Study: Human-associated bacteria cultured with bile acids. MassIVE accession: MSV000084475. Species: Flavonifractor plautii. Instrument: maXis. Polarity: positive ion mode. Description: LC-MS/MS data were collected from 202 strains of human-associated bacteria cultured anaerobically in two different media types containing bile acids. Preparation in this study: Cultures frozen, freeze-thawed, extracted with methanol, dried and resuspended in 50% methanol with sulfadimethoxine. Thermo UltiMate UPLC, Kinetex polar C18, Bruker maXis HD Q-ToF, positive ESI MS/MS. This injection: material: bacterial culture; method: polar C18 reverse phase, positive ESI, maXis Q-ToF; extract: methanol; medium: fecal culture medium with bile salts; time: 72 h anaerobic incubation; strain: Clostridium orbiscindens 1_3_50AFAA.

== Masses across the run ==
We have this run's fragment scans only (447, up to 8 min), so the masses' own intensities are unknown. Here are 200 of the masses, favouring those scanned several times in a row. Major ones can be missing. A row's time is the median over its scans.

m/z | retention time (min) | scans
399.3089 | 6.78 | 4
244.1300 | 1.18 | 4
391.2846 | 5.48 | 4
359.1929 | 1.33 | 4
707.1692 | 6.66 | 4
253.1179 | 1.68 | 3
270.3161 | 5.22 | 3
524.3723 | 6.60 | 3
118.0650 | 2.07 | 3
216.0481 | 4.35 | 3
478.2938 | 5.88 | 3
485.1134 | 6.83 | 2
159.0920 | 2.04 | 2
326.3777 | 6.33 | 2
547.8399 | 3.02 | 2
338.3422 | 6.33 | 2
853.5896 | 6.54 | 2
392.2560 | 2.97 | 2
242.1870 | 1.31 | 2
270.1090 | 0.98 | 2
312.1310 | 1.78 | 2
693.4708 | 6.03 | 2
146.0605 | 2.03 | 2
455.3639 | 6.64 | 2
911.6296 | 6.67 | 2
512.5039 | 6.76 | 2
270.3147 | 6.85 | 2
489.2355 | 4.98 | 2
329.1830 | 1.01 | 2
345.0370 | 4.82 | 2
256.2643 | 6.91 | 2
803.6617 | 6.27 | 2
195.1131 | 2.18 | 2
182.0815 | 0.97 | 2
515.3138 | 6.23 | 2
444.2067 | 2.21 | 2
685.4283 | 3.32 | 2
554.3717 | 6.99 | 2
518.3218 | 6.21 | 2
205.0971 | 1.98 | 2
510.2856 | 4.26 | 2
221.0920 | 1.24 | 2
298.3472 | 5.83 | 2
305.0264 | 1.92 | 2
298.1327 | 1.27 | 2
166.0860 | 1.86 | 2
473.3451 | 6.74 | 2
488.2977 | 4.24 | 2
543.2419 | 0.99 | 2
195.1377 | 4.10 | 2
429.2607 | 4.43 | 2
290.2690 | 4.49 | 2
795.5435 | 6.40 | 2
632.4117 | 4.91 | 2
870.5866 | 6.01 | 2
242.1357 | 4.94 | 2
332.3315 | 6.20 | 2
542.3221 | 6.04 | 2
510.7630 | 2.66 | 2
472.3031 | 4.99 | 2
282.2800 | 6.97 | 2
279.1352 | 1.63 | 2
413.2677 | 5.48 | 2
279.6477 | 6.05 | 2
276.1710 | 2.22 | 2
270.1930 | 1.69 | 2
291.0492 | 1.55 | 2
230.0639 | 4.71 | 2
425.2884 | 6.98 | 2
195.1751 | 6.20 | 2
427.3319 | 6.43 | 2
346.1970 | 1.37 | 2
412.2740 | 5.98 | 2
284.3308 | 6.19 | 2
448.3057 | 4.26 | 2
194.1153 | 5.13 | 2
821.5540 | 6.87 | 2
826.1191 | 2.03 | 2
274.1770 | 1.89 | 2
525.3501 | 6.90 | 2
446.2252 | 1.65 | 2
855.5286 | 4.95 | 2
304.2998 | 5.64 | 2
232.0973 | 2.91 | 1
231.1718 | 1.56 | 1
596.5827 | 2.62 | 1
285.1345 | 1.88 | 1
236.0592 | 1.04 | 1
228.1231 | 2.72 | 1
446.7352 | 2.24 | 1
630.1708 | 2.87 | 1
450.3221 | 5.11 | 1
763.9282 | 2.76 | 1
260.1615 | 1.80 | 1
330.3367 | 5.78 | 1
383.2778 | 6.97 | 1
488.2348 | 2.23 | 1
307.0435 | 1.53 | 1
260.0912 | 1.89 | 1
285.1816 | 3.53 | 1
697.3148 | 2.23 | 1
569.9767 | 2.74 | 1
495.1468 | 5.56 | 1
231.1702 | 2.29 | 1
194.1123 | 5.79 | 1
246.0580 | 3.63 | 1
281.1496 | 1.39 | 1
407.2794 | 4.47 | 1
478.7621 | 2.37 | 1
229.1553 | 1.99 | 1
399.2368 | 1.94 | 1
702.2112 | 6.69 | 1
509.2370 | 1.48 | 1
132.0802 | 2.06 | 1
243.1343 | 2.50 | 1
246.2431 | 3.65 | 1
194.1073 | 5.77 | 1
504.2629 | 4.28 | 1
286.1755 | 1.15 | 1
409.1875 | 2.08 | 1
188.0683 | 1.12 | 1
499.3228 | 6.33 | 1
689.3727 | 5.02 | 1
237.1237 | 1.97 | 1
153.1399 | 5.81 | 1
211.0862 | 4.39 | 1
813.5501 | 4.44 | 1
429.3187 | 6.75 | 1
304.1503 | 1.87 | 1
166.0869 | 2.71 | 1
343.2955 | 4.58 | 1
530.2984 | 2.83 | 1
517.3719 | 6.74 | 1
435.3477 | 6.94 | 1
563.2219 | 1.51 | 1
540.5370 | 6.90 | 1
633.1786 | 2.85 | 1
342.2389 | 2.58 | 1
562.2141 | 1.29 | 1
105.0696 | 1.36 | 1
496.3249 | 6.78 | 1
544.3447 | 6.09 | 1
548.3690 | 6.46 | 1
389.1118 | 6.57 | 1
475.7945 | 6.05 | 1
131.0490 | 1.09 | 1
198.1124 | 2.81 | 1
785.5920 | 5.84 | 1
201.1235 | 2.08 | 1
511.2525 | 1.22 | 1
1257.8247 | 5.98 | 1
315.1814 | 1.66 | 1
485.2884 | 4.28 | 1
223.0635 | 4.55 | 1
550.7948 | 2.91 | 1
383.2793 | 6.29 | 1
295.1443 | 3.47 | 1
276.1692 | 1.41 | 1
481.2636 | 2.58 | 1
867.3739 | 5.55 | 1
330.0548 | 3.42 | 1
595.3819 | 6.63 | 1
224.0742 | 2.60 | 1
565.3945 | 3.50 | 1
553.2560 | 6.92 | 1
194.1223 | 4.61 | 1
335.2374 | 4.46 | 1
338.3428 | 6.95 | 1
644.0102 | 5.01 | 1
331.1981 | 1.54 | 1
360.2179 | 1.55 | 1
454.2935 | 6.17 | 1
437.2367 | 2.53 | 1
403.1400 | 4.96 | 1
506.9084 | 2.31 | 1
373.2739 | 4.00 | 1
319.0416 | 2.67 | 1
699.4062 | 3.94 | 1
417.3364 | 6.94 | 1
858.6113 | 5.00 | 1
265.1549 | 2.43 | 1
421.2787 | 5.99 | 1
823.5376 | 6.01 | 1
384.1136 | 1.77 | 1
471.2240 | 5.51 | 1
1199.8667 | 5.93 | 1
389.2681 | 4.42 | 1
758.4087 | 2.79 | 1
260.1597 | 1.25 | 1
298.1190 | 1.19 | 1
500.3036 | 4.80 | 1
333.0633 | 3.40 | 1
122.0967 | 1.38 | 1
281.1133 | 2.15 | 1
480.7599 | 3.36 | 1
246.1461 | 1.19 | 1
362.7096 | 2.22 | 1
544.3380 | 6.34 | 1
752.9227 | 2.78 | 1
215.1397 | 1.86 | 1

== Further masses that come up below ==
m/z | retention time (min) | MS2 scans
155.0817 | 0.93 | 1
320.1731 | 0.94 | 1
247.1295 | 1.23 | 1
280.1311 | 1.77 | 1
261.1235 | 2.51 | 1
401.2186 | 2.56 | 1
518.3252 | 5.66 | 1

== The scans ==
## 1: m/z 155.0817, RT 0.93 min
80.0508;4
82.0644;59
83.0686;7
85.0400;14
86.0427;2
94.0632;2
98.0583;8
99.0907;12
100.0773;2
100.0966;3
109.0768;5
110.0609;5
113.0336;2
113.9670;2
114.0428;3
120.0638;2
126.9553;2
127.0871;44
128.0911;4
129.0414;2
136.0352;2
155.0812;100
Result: Likely Cyclo-prolylglycine, O=C1NCC(=O)N2CCCC12 or a close isomer (C7H10N2O2, [M+H]+). Likely class: Carboxylic acids and derivatives.
Annotated peaks: m/z 82.0644 C5H8N+ | m/z 85.0400 C3H5N2O+ | m/z 99.0907 C5H11N2+ | m/z 109.0768 C6H9N2+ | m/z 110.0609 C6H8NO+ | m/z 127.0871 C6H11N2O+ | m/z 155.0812 C7H11N2O2+ (precursor)

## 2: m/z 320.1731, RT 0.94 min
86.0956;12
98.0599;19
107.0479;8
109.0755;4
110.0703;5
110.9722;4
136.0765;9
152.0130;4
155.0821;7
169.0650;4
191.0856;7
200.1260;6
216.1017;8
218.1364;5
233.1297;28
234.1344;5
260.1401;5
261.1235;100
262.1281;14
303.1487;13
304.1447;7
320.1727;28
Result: Tentatively N=C(N)NCCCC1NC(=O)C(Cc2ccc(O)cc2)NC1=O or a related isomer (C15H21N5O3, [M+H]+).
Annotated peaks: m/z 86.0956 C5H12N+ | m/z 98.0599 C5H8NO+ | m/z 110.0703 C5H8N3+ | m/z 136.0765 C8H10NO+ | m/z 155.0821 C7H11N2O2+ | m/z 216.1017 C13H14NO2+ | m/z 233.1297 C13H17N2O2+ | m/z 260.1401 C14H18N3O2+ | m/z 261.1235 C14H17N2O3+ | m/z 320.1727 C15H22N5O3+ (precursor)

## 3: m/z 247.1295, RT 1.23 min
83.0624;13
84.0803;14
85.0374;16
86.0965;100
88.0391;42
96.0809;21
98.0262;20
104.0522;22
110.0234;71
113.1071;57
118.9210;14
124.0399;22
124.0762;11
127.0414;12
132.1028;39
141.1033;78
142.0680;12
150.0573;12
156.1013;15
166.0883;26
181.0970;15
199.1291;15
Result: Tentatively aspartylleucine, CC(C)CC(NC(=O)C(N)CC(=O)O)C(=O)O or a related isomer (C10H18N2O5, [M+H]+).
Annotated peaks: m/z 84.0803 C5H10N+ | m/z 86.0965 C5H12N+ | m/z 88.0391 C3H6NO2+ | m/z 96.0809 C6H10N+ | m/z 110.0234 C5H4NO2+ | m/z 113.1071 C6H13N2+ | m/z 124.0399 C6H6NO2+ | m/z 124.0762 C7H10NO+ | m/z 127.0414 C9H5N+• | m/z 132.1028 C6H14NO2+ | m/z 156.1013 C8H14NO2+ | m/z 181.0970 C9H13N2O2+

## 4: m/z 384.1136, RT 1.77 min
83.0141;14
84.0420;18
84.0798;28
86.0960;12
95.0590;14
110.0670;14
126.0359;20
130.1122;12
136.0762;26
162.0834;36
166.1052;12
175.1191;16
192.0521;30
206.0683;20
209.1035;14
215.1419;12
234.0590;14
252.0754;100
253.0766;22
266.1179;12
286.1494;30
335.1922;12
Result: Tentatively S-N6-succinyladenosine, O=C(O)CC(Nc1ncnc2c1ncn2C1OC(CO)C(O)C1O)C(=O)O or a related isomer (C14H17N5O8, [M+H]+). This scan alone may not settle the call.
Possible structures for C14H17N5O8 [M+H]+ (probability): S-N6-succinyladenosine, O=C(O)CC(Nc1ncnc2c1ncn2C1OC(CO)C(O)C1O)C(=O)O 0.42 | none of these 0.58
Annotated peaks: m/z 84.0798 C5H10N+ | m/z 86.0960 C5H12N+ | m/z 136.0762 C8H10NO+ | m/z 192.0521 C7H6N5O2+ | m/z 209.1035 C9H13N4O2+ | m/z 234.0590 C6H10N4O6+• | m/z 252.0754 C11H12N2O5+•

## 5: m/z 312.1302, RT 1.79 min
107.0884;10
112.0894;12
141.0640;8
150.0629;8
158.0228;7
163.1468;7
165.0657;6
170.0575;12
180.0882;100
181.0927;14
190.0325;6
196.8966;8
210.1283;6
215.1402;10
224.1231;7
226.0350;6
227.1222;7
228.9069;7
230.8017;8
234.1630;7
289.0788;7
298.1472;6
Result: [M+H]+ of C12H17N5O5; best candidate, uncertain: N2,N2-Dimethylguanosine, CN(C)c1nc2c(ncn2C2OC(CO)C(O)C2O)c(=O)[nH]1.
Possible structures for C12H17N5O5 [M+H]+ (probability): N2,N2-Dimethylguanosine, CN(C)c1nc2c(ncn2C2OC(CO)C(O)C2O)c(=O)[nH]1 0.56 | OCCNc1ncnc2c1ncn2C1OC(CO)C(O)C1O 0.03 | none of these 0.41
Annotated peaks: m/z 165.0657 C8H9N2O2+ | m/z 170.0575 C8H10O4+• | m/z 180.0882 C7H10N5O+

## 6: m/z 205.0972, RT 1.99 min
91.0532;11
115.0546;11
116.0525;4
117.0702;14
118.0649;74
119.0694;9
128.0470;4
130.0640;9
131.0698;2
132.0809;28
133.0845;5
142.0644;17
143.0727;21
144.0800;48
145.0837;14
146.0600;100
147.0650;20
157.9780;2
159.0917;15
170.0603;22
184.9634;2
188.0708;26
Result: [M+H]+, C11H12N2O2, c1ccc2[nH]cc(CC(N)C(=O)O)c2c1, Tryptophan [level 2].
Annotated peaks: m/z 115.0546 C9H7+ | m/z 117.0702 C9H9+ | m/z 118.0649 C8H8N+ from *c1c[nH]c2ccccc12 | m/z 132.0809 C9H10N+ from *Cc1c[nH]c2ccccc12 | m/z 142.0644 C10H8N+ | m/z 143.0727 C10H9N+• | m/z 144.0800 C10H10N+ | m/z 146.0600 C9H8NO+ | m/z 159.0917 C10H11N2+ tryptophan immonium | m/z 170.0603 C11H8NO+ | m/z 188.0708 C11H10NO2+

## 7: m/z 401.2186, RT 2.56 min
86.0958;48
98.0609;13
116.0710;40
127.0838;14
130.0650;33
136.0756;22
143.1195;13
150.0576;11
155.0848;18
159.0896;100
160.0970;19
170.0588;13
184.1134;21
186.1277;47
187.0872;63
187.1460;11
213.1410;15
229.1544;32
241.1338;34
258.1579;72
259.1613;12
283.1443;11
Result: Likely CC(C)C(NC(=O)C(N)Cc1c[nH]c2ccccc12)C(=O)N1CCCC1C(=O)O or a close isomer (C21H28N4O4, [M+H]+).
Annotated peaks: m/z 86.0958 C5H12N+ | m/z 98.0609 C5H8NO+ | m/z 116.0710 C5H10NO2+ | m/z 130.0650 C9H8N+ | m/z 136.0756 C8H10NO+ | m/z 155.0848 C12H11+ | m/z 160.0970 C7H14NO3+ | m/z 170.0588 C9H6N4+• | m/z 186.1277 C13H16N+ | m/z 187.0872 C11H11N2O+ | m/z 229.1544 C11H21N2O3+ | m/z 241.1338 C15H17N2O+ | m/z 283.1443 C17H19N2O2+

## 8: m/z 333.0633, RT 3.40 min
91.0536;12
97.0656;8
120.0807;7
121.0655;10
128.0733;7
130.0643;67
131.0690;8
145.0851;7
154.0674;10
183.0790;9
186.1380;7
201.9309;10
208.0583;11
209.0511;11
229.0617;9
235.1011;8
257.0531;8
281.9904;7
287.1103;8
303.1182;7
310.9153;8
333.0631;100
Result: Likely Sulfadimethoxine, COc1cc(NS(=O)(=O)c2ccc(N)cc2)nc(OC)n1 or a close isomer (C12H14N4O4S, [M+Na]+). Another ion of the same compound would help confirm this.
Annotated peaks: m/z 91.0536 C7H7+ | m/z 97.0656 C6H9O+ | m/z 120.0807 C8H10N+ | m/z 121.0655 C8H9O+ | m/z 130.0643 C9H8N+ | m/z 208.0583 C8H11NNaO4+ | m/z 209.0511 C10H11NO2S+• | m/z 257.0531 C11H10N2NaO4+ | m/z 333.0631 C12H14N4NaO4S+ (precursor)

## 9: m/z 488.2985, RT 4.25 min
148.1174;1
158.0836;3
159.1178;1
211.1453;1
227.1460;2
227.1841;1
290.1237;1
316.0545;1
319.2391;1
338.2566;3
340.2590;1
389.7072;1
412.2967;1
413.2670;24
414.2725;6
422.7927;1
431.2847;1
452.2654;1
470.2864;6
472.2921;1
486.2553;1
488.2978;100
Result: Tentatively glycocholic acid, CC(CCC(=O)NCC(=O)O)C1CCC2C3C(O)CC4CC(O)CCC4(C)C3CC(O)C12C or a related isomer (C26H43NO6, [M+Na]+). Likely class: Steroids and steroid derivatives.
Possible structures for C26H43NO6 [M+Na]+ (probability): glycocholic acid, CC(CCC(=O)NCC(=O)O)C1CCC2C3C(O)CC4CC(O)CCC4(C)C3CC(O)C12C 0.10 | CC(CCC(=O)NCC(=O)O)C1CCC2C3CC(O)C4CC(O)CCC4(C)C3CC(O)C12C 0.08 | CC(CCC(=O)O)C1CCC2C3C(O)CC4CC(OC(=O)CN)CCC4(C)C3CC(O)C12C 0.04 | glycohyocholic acid, CC(CCC(=O)NCC(=O)O)C1CCC2C3C(O)C(O)C4CC(O)CCC4(C)C3CCC12C 0.03 | none of these 0.75
Annotated peaks: m/z 159.1178 C12H15+ | m/z 338.2566 C22H35NaO+• | m/z 413.2670 C24H38NaO4+ | m/z 470.2864 C26H41NNaO5+ | m/z 488.2978 C26H43NNaO6+ (precursor)

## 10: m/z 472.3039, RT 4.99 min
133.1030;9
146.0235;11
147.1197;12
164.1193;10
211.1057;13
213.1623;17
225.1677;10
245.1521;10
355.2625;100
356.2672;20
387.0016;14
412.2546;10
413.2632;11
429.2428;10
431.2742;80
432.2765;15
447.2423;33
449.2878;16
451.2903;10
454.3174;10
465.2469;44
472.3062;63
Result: Likely glycodeoxycholic acid, CC(CCC(=O)NCC(=O)O)C1CCC2C3CCC4CC(O)CCC4(C)C3CC(O)C12C or a close isomer (C26H43NO5, [M+Na]+). This scan alone may not settle the call.
Possible structures for C26H43NO5 [M+Na]+ (probability): glycodeoxycholic acid, CC(CCC(=O)NCC(=O)O)C1CCC2C3CCC4CC(O)CCC4(C)C3CC(O)C12C 0.28 | Glycohyodeoxycholic acid, CC(CCC(=O)NCC(=O)O)C1CCC2C3CC(O)C4CC(O)CCC4(C)C3CCC12C 0.04 | CC(CCC(=O)O)C1CCC2C3CCC4CC(OC(=O)CN)CCC4(C)C3CC(O)C12C 0.04 | none of these 0.64
Annotated peaks: m/z 164.1193 C11H16O+• | m/z 431.2742 C24H40NaO5+ | m/z 472.3062 C26H43NNaO5+ (precursor)

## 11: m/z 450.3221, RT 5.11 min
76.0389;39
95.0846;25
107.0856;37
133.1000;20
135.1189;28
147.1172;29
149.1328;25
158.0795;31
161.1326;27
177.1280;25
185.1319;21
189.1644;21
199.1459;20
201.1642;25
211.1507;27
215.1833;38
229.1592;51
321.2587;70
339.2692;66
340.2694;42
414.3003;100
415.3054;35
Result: Likely Glycoursodeoxycholic acid, CC(CCC(=O)NCC(=O)O)C1CCC2C3C(O)CC4CC(O)CCC4(C)C3CCC12C (C26H43NO5, [M+H]+).
Possible structures for C26H43NO5 [M+H]+ (probability): Glycoursodeoxycholic acid, CC(CCC(=O)NCC(=O)O)C1CCC2C3C(O)CC4CC(O)CCC4(C)C3CCC12C 0.80 | glycodeoxycholic acid, CC(CCC(=O)NCC(=O)O)C1CCC2C3CCC4CC(O)CCC4(C)C3CC(O)C12C 0.03 | none of these 0.17
Annotated peaks: m/z 76.0389 C2H6NO2+ | m/z 95.0846 C7H11+ | m/z 107.0856 C8H11+ | m/z 147.1172 C11H15+ | m/z 149.1328 C11H17+ | m/z 161.1326 C12H17+ | m/z 177.1280 C12H17O+ | m/z 185.1319 C14H17+ | m/z 189.1644 C14H21+ | m/z 201.1642 C15H21+ | m/z 229.1592 C16H21O+ | m/z 321.2587 C24H33+ | m/z 339.2692 C24H35O+ | m/z 414.3003 C26H40NO3+

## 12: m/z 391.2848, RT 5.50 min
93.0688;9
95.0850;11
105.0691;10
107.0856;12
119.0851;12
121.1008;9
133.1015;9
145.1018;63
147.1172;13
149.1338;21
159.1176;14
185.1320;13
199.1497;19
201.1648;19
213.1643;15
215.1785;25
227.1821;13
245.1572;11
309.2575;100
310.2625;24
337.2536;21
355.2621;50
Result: Level 2: 12-Ketolithocholic acid | C24H38O4 | [M+H]+ | CC(CCC(=O)O)C1CCC2C3CCC4CC(O)CCC4(C)C3CC(=O)C12C.
Annotated peaks: m/z 95.0850 C7H11+ | m/z 105.0691 C8H9+ | m/z 107.0856 C8H11+ | m/z 119.0851 C9H11+ | m/z 121.1008 C9H13+ | m/z 133.1015 C10H13+ | m/z 145.1018 C11H13+ | m/z 147.1172 C11H15+ | m/z 159.1176 C12H15+ | m/z 185.1320 C14H17+ | m/z 201.1648 C15H21+ | m/z 213.1643 C16H21+ | m/z 215.1785 C16H23+ | m/z 309.2575 C23H33+ | m/z 337.2536 C24H33O+ | m/z 355.2621 C24H35O2+

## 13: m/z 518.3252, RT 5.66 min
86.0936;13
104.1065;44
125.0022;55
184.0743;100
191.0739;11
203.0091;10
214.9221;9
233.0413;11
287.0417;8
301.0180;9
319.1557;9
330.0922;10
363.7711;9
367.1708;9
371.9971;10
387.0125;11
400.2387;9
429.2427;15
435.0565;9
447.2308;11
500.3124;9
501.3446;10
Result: Lipid: LPC 18:3 (C26H48NO7P, [M+H]+).
Annotated peaks: m/z 104.1065 C5H14NO+ | m/z 184.0743 C5H15NO4P+ | m/z 191.0739 C14H9N+• | m/z 500.3124 C26H47NO6P+

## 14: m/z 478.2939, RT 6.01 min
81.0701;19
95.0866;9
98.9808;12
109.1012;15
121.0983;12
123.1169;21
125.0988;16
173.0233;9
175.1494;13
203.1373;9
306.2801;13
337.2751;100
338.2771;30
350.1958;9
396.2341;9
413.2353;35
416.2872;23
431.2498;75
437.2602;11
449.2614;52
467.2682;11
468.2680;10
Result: [M+H]+ of LPE 18:2, C23H44NO7P (rule-based lipid annotation).
Annotated peaks: m/z 81.0701 C6H9+ | m/z 109.1012 C8H13+ | m/z 123.1169 C9H15+ | m/z 306.2801 C20H36NO+ | m/z 337.2751 C21H37O3+

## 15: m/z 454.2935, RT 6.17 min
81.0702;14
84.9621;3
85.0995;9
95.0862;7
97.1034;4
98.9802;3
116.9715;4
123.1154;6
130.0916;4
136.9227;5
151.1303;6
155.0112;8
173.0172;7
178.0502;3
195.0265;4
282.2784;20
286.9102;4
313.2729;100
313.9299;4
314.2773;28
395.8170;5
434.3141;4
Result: lysophosphatidylethanolamine; LPE 16:0; C21H44NO7P; [M+H]+. The spectrum gives chain length, not branching or attachment site.
Annotated peaks: m/z 81.0702 C6H9+ | m/z 95.0862 C7H11+ | m/z 155.0112 C3H8O5P+ | m/z 282.2784 C18H36NO+ | m/z 313.2729 C19H37O3+

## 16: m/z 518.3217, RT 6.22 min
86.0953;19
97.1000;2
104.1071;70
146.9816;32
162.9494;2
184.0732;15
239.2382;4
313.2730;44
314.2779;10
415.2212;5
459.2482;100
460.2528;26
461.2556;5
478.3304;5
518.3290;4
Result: [M+Na]+ of C24H50NO7P. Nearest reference: LPC 16:0; the fit is partial. Branching and the place of the chain on the backbone are not determined.
Annotated peaks: m/z 104.1071 C5H14NO+ | m/z 146.9816 C2H5NaO4P+ | m/z 313.2730 C19H37O3+ | m/z 415.2212 C19H37NaO6P+ | m/z 459.2482 C21H41NaO7P+

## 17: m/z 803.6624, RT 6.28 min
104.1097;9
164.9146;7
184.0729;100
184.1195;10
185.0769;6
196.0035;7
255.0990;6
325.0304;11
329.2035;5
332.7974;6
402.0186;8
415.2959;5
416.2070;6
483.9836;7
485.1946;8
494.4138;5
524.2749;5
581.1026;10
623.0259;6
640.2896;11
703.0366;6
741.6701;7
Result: Probably SM 40:1;O3, C45H91N2O7P, as [M+H]+.
Annotated peaks: m/z 184.0729 C5H15NO4P+

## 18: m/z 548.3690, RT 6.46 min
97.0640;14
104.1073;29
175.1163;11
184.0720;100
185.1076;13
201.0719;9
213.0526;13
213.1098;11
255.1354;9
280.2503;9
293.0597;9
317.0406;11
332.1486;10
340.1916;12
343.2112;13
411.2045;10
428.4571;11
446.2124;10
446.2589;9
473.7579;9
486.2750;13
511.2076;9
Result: [M+H]+ of LPC 20:2, C28H54NO7P (rule-based lipid annotation).
Annotated peaks: m/z 97.0640 C6H9O+ | m/z 104.1073 C5H14NO+ | m/z 213.0526 C6H14O6P+ | m/z 255.1354 C10H24O5P+

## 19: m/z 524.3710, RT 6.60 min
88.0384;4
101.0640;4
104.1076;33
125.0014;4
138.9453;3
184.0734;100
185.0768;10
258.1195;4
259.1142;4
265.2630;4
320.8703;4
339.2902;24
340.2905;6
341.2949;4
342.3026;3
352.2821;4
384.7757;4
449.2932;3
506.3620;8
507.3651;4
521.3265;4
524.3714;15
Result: Fragments are those of a lysophosphatidylcholine. Mass fits LPC 18:0, C26H54NO7P, as [M+H]+.
Annotated peaks: m/z 88.0384 C3H6NO2+ | m/z 104.1076 C5H14NO+ | m/z 184.0734 C5H15NO4P+ | m/z 339.2902 C21H39O3+ | m/z 506.3620 C26H53NO6P+ | m/z 524.3714 C26H55NO7P+ (precursor)

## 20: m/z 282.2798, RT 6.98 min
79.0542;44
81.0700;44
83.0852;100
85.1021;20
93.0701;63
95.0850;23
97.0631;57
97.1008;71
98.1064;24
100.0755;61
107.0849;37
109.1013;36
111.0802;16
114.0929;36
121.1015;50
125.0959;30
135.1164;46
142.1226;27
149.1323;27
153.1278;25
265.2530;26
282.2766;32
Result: Tentatively the lipid FA 18:1 amide (C18H35NO, [M+H]+).
Annotated peaks: m/z 79.0542 C6H7+ | m/z 81.0700 C6H9+ | m/z 83.0852 C6H11+ | m/z 85.1021 C6H13+ | m/z 93.0701 C7H9+ | m/z 95.0850 C7H11+ | m/z 97.1008 C7H13+ | m/z 100.0755 C5H10NO+ | m/z 107.0849 C8H11+ | m/z 109.1013 C8H13+ | m/z 111.0802 C7H11O+ | m/z 121.1015 C9H13+ | m/z 125.0959 C8H13O+ | m/z 135.1164 C10H15+ | m/z 142.1226 C8H16NO+ | m/z 149.1323 C11H17+ | m/z 153.1278 C10H17O+ | m/z 265.2530 C18H33O+ | m/z 282.2766 C18H36NO+ (precursor)

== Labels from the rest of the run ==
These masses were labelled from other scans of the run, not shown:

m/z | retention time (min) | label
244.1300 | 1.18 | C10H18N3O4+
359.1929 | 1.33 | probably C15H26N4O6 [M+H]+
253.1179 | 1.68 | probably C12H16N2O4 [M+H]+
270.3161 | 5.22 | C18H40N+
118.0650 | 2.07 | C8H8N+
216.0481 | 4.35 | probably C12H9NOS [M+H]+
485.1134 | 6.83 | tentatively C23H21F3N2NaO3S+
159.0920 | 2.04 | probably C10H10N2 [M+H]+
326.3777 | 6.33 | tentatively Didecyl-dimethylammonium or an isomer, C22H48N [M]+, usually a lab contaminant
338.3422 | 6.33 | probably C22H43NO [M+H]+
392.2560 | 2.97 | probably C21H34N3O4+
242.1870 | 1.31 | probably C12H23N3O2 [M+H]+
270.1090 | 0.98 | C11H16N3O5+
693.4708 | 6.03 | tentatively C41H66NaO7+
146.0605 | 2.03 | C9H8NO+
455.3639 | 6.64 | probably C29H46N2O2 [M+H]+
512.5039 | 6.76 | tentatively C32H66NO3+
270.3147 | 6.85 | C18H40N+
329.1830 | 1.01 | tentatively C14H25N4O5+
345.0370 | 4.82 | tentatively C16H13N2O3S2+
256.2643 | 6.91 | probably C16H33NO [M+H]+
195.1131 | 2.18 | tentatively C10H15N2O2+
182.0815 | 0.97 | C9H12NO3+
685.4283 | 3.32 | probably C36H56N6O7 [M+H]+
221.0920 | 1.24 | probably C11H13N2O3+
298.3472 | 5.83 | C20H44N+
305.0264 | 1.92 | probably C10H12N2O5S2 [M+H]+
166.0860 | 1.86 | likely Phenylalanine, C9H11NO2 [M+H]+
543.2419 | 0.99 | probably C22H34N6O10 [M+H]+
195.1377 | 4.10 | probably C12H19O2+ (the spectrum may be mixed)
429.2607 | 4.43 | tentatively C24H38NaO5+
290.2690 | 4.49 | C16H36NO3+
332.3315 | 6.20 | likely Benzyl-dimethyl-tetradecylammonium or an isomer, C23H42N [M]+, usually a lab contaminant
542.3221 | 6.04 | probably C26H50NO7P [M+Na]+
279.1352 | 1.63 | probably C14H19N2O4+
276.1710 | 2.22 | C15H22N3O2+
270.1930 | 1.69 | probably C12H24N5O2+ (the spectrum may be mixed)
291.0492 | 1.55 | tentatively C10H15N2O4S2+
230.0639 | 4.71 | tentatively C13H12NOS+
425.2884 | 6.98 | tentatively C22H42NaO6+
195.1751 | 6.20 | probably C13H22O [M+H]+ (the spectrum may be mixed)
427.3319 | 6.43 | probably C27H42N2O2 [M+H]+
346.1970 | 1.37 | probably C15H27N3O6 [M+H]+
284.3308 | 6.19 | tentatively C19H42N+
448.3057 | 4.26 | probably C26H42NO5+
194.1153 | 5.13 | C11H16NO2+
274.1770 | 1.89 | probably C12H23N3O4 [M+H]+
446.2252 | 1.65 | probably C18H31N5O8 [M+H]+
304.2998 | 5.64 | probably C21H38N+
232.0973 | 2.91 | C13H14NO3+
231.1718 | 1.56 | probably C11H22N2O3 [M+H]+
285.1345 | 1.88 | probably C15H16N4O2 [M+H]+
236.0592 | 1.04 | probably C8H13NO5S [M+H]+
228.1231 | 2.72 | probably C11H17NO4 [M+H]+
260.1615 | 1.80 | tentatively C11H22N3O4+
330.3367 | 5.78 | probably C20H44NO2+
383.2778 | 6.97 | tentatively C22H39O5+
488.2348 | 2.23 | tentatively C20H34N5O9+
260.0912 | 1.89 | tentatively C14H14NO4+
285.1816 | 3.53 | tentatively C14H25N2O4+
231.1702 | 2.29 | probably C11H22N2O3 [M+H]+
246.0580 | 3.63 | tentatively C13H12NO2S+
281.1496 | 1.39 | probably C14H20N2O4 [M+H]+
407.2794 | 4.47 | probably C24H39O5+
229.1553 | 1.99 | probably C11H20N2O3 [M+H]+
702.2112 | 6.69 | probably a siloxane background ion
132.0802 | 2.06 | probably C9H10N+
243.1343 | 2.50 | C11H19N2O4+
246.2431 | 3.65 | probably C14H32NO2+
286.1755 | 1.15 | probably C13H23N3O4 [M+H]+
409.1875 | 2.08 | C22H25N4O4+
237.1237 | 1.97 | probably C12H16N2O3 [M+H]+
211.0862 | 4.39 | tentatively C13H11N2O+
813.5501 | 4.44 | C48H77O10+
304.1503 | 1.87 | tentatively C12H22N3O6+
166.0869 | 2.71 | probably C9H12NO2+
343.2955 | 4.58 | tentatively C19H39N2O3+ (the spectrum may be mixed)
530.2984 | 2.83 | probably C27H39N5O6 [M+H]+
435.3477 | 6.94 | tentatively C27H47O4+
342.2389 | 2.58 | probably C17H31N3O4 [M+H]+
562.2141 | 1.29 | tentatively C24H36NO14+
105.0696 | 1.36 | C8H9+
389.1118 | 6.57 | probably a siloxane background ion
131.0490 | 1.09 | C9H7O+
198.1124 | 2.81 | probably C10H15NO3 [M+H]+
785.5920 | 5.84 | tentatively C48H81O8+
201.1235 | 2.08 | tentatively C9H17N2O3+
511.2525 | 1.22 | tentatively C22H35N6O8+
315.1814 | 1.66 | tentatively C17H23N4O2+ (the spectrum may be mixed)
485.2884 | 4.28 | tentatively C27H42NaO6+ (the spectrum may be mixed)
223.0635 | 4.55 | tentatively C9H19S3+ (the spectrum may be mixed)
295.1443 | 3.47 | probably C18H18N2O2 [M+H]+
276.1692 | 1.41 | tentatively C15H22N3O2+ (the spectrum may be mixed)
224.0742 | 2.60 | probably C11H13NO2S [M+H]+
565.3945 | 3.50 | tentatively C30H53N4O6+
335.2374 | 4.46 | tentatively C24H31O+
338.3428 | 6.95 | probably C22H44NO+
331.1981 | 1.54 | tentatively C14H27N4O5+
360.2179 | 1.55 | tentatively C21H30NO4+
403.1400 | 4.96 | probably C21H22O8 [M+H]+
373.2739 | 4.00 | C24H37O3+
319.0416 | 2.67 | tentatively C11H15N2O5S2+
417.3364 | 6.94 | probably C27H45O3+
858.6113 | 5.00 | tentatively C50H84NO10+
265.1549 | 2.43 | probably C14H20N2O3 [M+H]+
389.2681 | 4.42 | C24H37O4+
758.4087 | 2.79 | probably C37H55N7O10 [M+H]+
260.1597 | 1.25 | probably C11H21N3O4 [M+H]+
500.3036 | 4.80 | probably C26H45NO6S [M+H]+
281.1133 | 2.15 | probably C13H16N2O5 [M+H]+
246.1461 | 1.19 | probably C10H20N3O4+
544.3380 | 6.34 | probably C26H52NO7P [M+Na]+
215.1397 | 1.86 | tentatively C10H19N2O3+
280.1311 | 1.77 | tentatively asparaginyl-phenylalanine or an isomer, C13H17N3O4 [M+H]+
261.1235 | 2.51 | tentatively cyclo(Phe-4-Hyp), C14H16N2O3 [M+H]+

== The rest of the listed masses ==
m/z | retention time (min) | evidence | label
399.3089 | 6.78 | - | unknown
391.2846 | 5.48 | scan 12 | putatively 12-Ketolithocholic acid, C24H38O4 [M+H]+
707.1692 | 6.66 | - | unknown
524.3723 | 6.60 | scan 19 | LPC 18:0, C26H54NO7P [M+H]+
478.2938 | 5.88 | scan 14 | LPE 18:2, C23H44NO7P [M+H]+
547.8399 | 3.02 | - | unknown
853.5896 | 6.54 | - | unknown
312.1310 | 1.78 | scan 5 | tentatively N2,N2-Dimethylguanosine, C12H17N5O5 [M+H]+
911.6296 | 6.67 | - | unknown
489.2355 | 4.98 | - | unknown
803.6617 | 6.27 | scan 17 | likely SM 40:1;O3, C45H91N2O7P [M+H]+
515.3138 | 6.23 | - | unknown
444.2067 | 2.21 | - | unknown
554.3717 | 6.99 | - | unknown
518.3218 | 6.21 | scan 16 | tentatively LPC 16:0 or an isomer, C24H50NO7P [M+Na]+
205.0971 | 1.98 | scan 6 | putatively Tryptophan, C11H12N2O2 [M+H]+
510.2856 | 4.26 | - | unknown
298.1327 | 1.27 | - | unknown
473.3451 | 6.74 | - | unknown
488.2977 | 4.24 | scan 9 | tentatively glycocholic acid or an isomer, C26H43NO6 [M+Na]+
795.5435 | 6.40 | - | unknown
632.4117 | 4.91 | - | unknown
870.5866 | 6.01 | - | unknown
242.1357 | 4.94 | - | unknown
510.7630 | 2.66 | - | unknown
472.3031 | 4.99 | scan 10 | likely glycodeoxycholic acid or an isomer, C26H43NO5 [M+Na]+
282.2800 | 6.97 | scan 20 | tentatively FA 18:1 amide, C18H35NO [M+H]+, usually a lab contaminant
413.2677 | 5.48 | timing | probably [M+Na]+ of the molecule that gives 391.2846 (putatively 12-Ketolithocholic acid)
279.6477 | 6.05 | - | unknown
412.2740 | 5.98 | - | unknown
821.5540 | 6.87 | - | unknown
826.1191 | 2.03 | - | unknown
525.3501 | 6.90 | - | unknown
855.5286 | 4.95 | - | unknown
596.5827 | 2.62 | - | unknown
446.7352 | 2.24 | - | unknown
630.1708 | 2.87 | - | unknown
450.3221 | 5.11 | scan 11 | likely Glycoursodeoxycholic acid, C26H43NO5 [M+H]+
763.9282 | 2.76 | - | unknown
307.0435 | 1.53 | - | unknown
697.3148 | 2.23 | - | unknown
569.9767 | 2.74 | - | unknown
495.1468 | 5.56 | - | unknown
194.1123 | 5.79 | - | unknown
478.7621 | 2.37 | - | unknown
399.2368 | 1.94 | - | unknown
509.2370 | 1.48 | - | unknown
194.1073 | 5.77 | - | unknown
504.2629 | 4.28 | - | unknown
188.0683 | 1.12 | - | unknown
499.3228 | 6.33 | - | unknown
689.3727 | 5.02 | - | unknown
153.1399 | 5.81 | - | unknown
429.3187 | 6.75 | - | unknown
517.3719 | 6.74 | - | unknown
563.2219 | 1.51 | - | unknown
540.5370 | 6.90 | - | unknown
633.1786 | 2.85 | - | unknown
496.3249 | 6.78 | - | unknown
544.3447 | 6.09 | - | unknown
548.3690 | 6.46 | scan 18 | LPC 20:2, C28H54NO7P [M+H]+
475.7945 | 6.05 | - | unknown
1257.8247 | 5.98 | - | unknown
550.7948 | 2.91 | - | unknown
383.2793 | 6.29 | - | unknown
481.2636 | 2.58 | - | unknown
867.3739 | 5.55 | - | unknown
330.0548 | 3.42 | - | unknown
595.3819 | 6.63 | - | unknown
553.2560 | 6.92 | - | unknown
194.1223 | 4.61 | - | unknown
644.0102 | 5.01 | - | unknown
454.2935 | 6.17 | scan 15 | LPE 16:0, C21H44NO7P [M+H]+
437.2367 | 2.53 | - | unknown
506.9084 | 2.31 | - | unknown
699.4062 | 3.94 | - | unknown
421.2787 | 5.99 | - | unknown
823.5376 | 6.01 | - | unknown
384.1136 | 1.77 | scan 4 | tentatively S-N6-succinyladenosine or an isomer, C14H17N5O8 [M+H]+
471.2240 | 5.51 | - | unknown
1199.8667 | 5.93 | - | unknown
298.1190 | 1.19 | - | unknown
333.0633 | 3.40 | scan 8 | likely Sulfadimethoxine or an isomer, C12H14N4O4S [M+Na]+, often an added standard
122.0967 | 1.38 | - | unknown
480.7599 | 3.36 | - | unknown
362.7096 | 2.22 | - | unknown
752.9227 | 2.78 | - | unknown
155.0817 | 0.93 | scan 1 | likely Cyclo-prolylglycine or an isomer, C7H10N2O2 [M+H]+
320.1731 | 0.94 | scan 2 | tentatively N=C(N)NCCCC1NC(=O)C(Cc2ccc(O)cc2)NC1=O or an isomer, C15H21N5O3 [M+H]+
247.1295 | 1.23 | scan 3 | tentatively aspartylleucine or an isomer, C10H18N2O5 [M+H]+
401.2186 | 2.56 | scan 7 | likely CC(C)C(NC(=O)C(N)Cc1c[nH]c2ccccc12)C(=O)N1CCCC1C(=O)O or an isomer, C21H28N4O4 [M+H]+
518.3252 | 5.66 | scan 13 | LPC 18:3, C26H48NO7P [M+H]+

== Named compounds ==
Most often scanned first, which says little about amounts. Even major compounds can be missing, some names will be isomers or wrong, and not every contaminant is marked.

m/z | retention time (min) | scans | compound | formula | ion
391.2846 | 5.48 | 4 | putatively 12-Ketolithocholic acid | C24H38O4 | [M+H]+
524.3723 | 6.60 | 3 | LPC 18:0 | C26H54NO7P | [M+H]+
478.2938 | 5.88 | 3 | LPE 18:2 | C23H44NO7P | [M+H]+
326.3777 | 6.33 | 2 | tentatively Didecyl-dimethylammonium or an isomer, usually a lab contaminant | C22H48N | [M]+
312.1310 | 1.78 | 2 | tentatively N2,N2-Dimethylguanosine | C12H17N5O5 | [M+H]+
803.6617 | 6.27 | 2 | likely SM 40:1;O3 | C45H91N2O7P | [M+H]+
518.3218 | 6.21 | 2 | tentatively LPC 16:0 or an isomer | C24H50NO7P | [M+Na]+
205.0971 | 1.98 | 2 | putatively Tryptophan | C11H12N2O2 | [M+H]+
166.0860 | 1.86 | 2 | likely Phenylalanine | C9H11NO2 | [M+H]+
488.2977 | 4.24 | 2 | tentatively glycocholic acid or an isomer | C26H43NO6 | [M+Na]+
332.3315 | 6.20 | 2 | likely Benzyl-dimethyl-tetradecylammonium or an isomer, usually a lab contaminant | C23H42N | [M]+
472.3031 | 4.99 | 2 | likely glycodeoxycholic acid or an isomer | C26H43NO5 | [M+Na]+
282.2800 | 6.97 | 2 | tentatively FA 18:1 amide, usually a lab contaminant | C18H35NO | [M+H]+
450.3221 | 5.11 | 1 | likely Glycoursodeoxycholic acid | C26H43NO5 | [M+H]+
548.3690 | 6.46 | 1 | LPC 20:2 | C28H54NO7P | [M+H]+
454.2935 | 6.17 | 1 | LPE 16:0 | C21H44NO7P | [M+H]+
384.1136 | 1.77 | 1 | tentatively S-N6-succinyladenosine or an isomer | C14H17N5O8 | [M+H]+
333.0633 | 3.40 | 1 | likely Sulfadimethoxine or an isomer, often an added standard | C12H14N4O4S | [M+Na]+
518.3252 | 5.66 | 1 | LPC 18:3 | C26H48NO7P | [M+H]+
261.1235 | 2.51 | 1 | tentatively cyclo(Phe-4-Hyp) | C14H16N2O3 | [M+H]+
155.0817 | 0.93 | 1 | likely Cyclo-prolylglycine or an isomer | C7H10N2O2 | [M+H]+
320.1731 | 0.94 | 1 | tentatively N=C(N)NCCCC1NC(=O)C(Cc2ccc(O)cc2)NC1=O or an isomer | C15H21N5O3 | [M+H]+
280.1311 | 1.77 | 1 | tentatively asparaginyl-phenylalanine or an isomer | C13H17N3O4 | [M+H]+
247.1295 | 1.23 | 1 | tentatively aspartylleucine or an isomer | C10H18N2O5 | [M+H]+
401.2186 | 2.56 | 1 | likely CC(C)C(NC(=O)C(N)Cc1c[nH]c2ccccc12)C(=O)N1CCCC1C(=O)O or an isomer | C21H28N4O4 | [M+H]+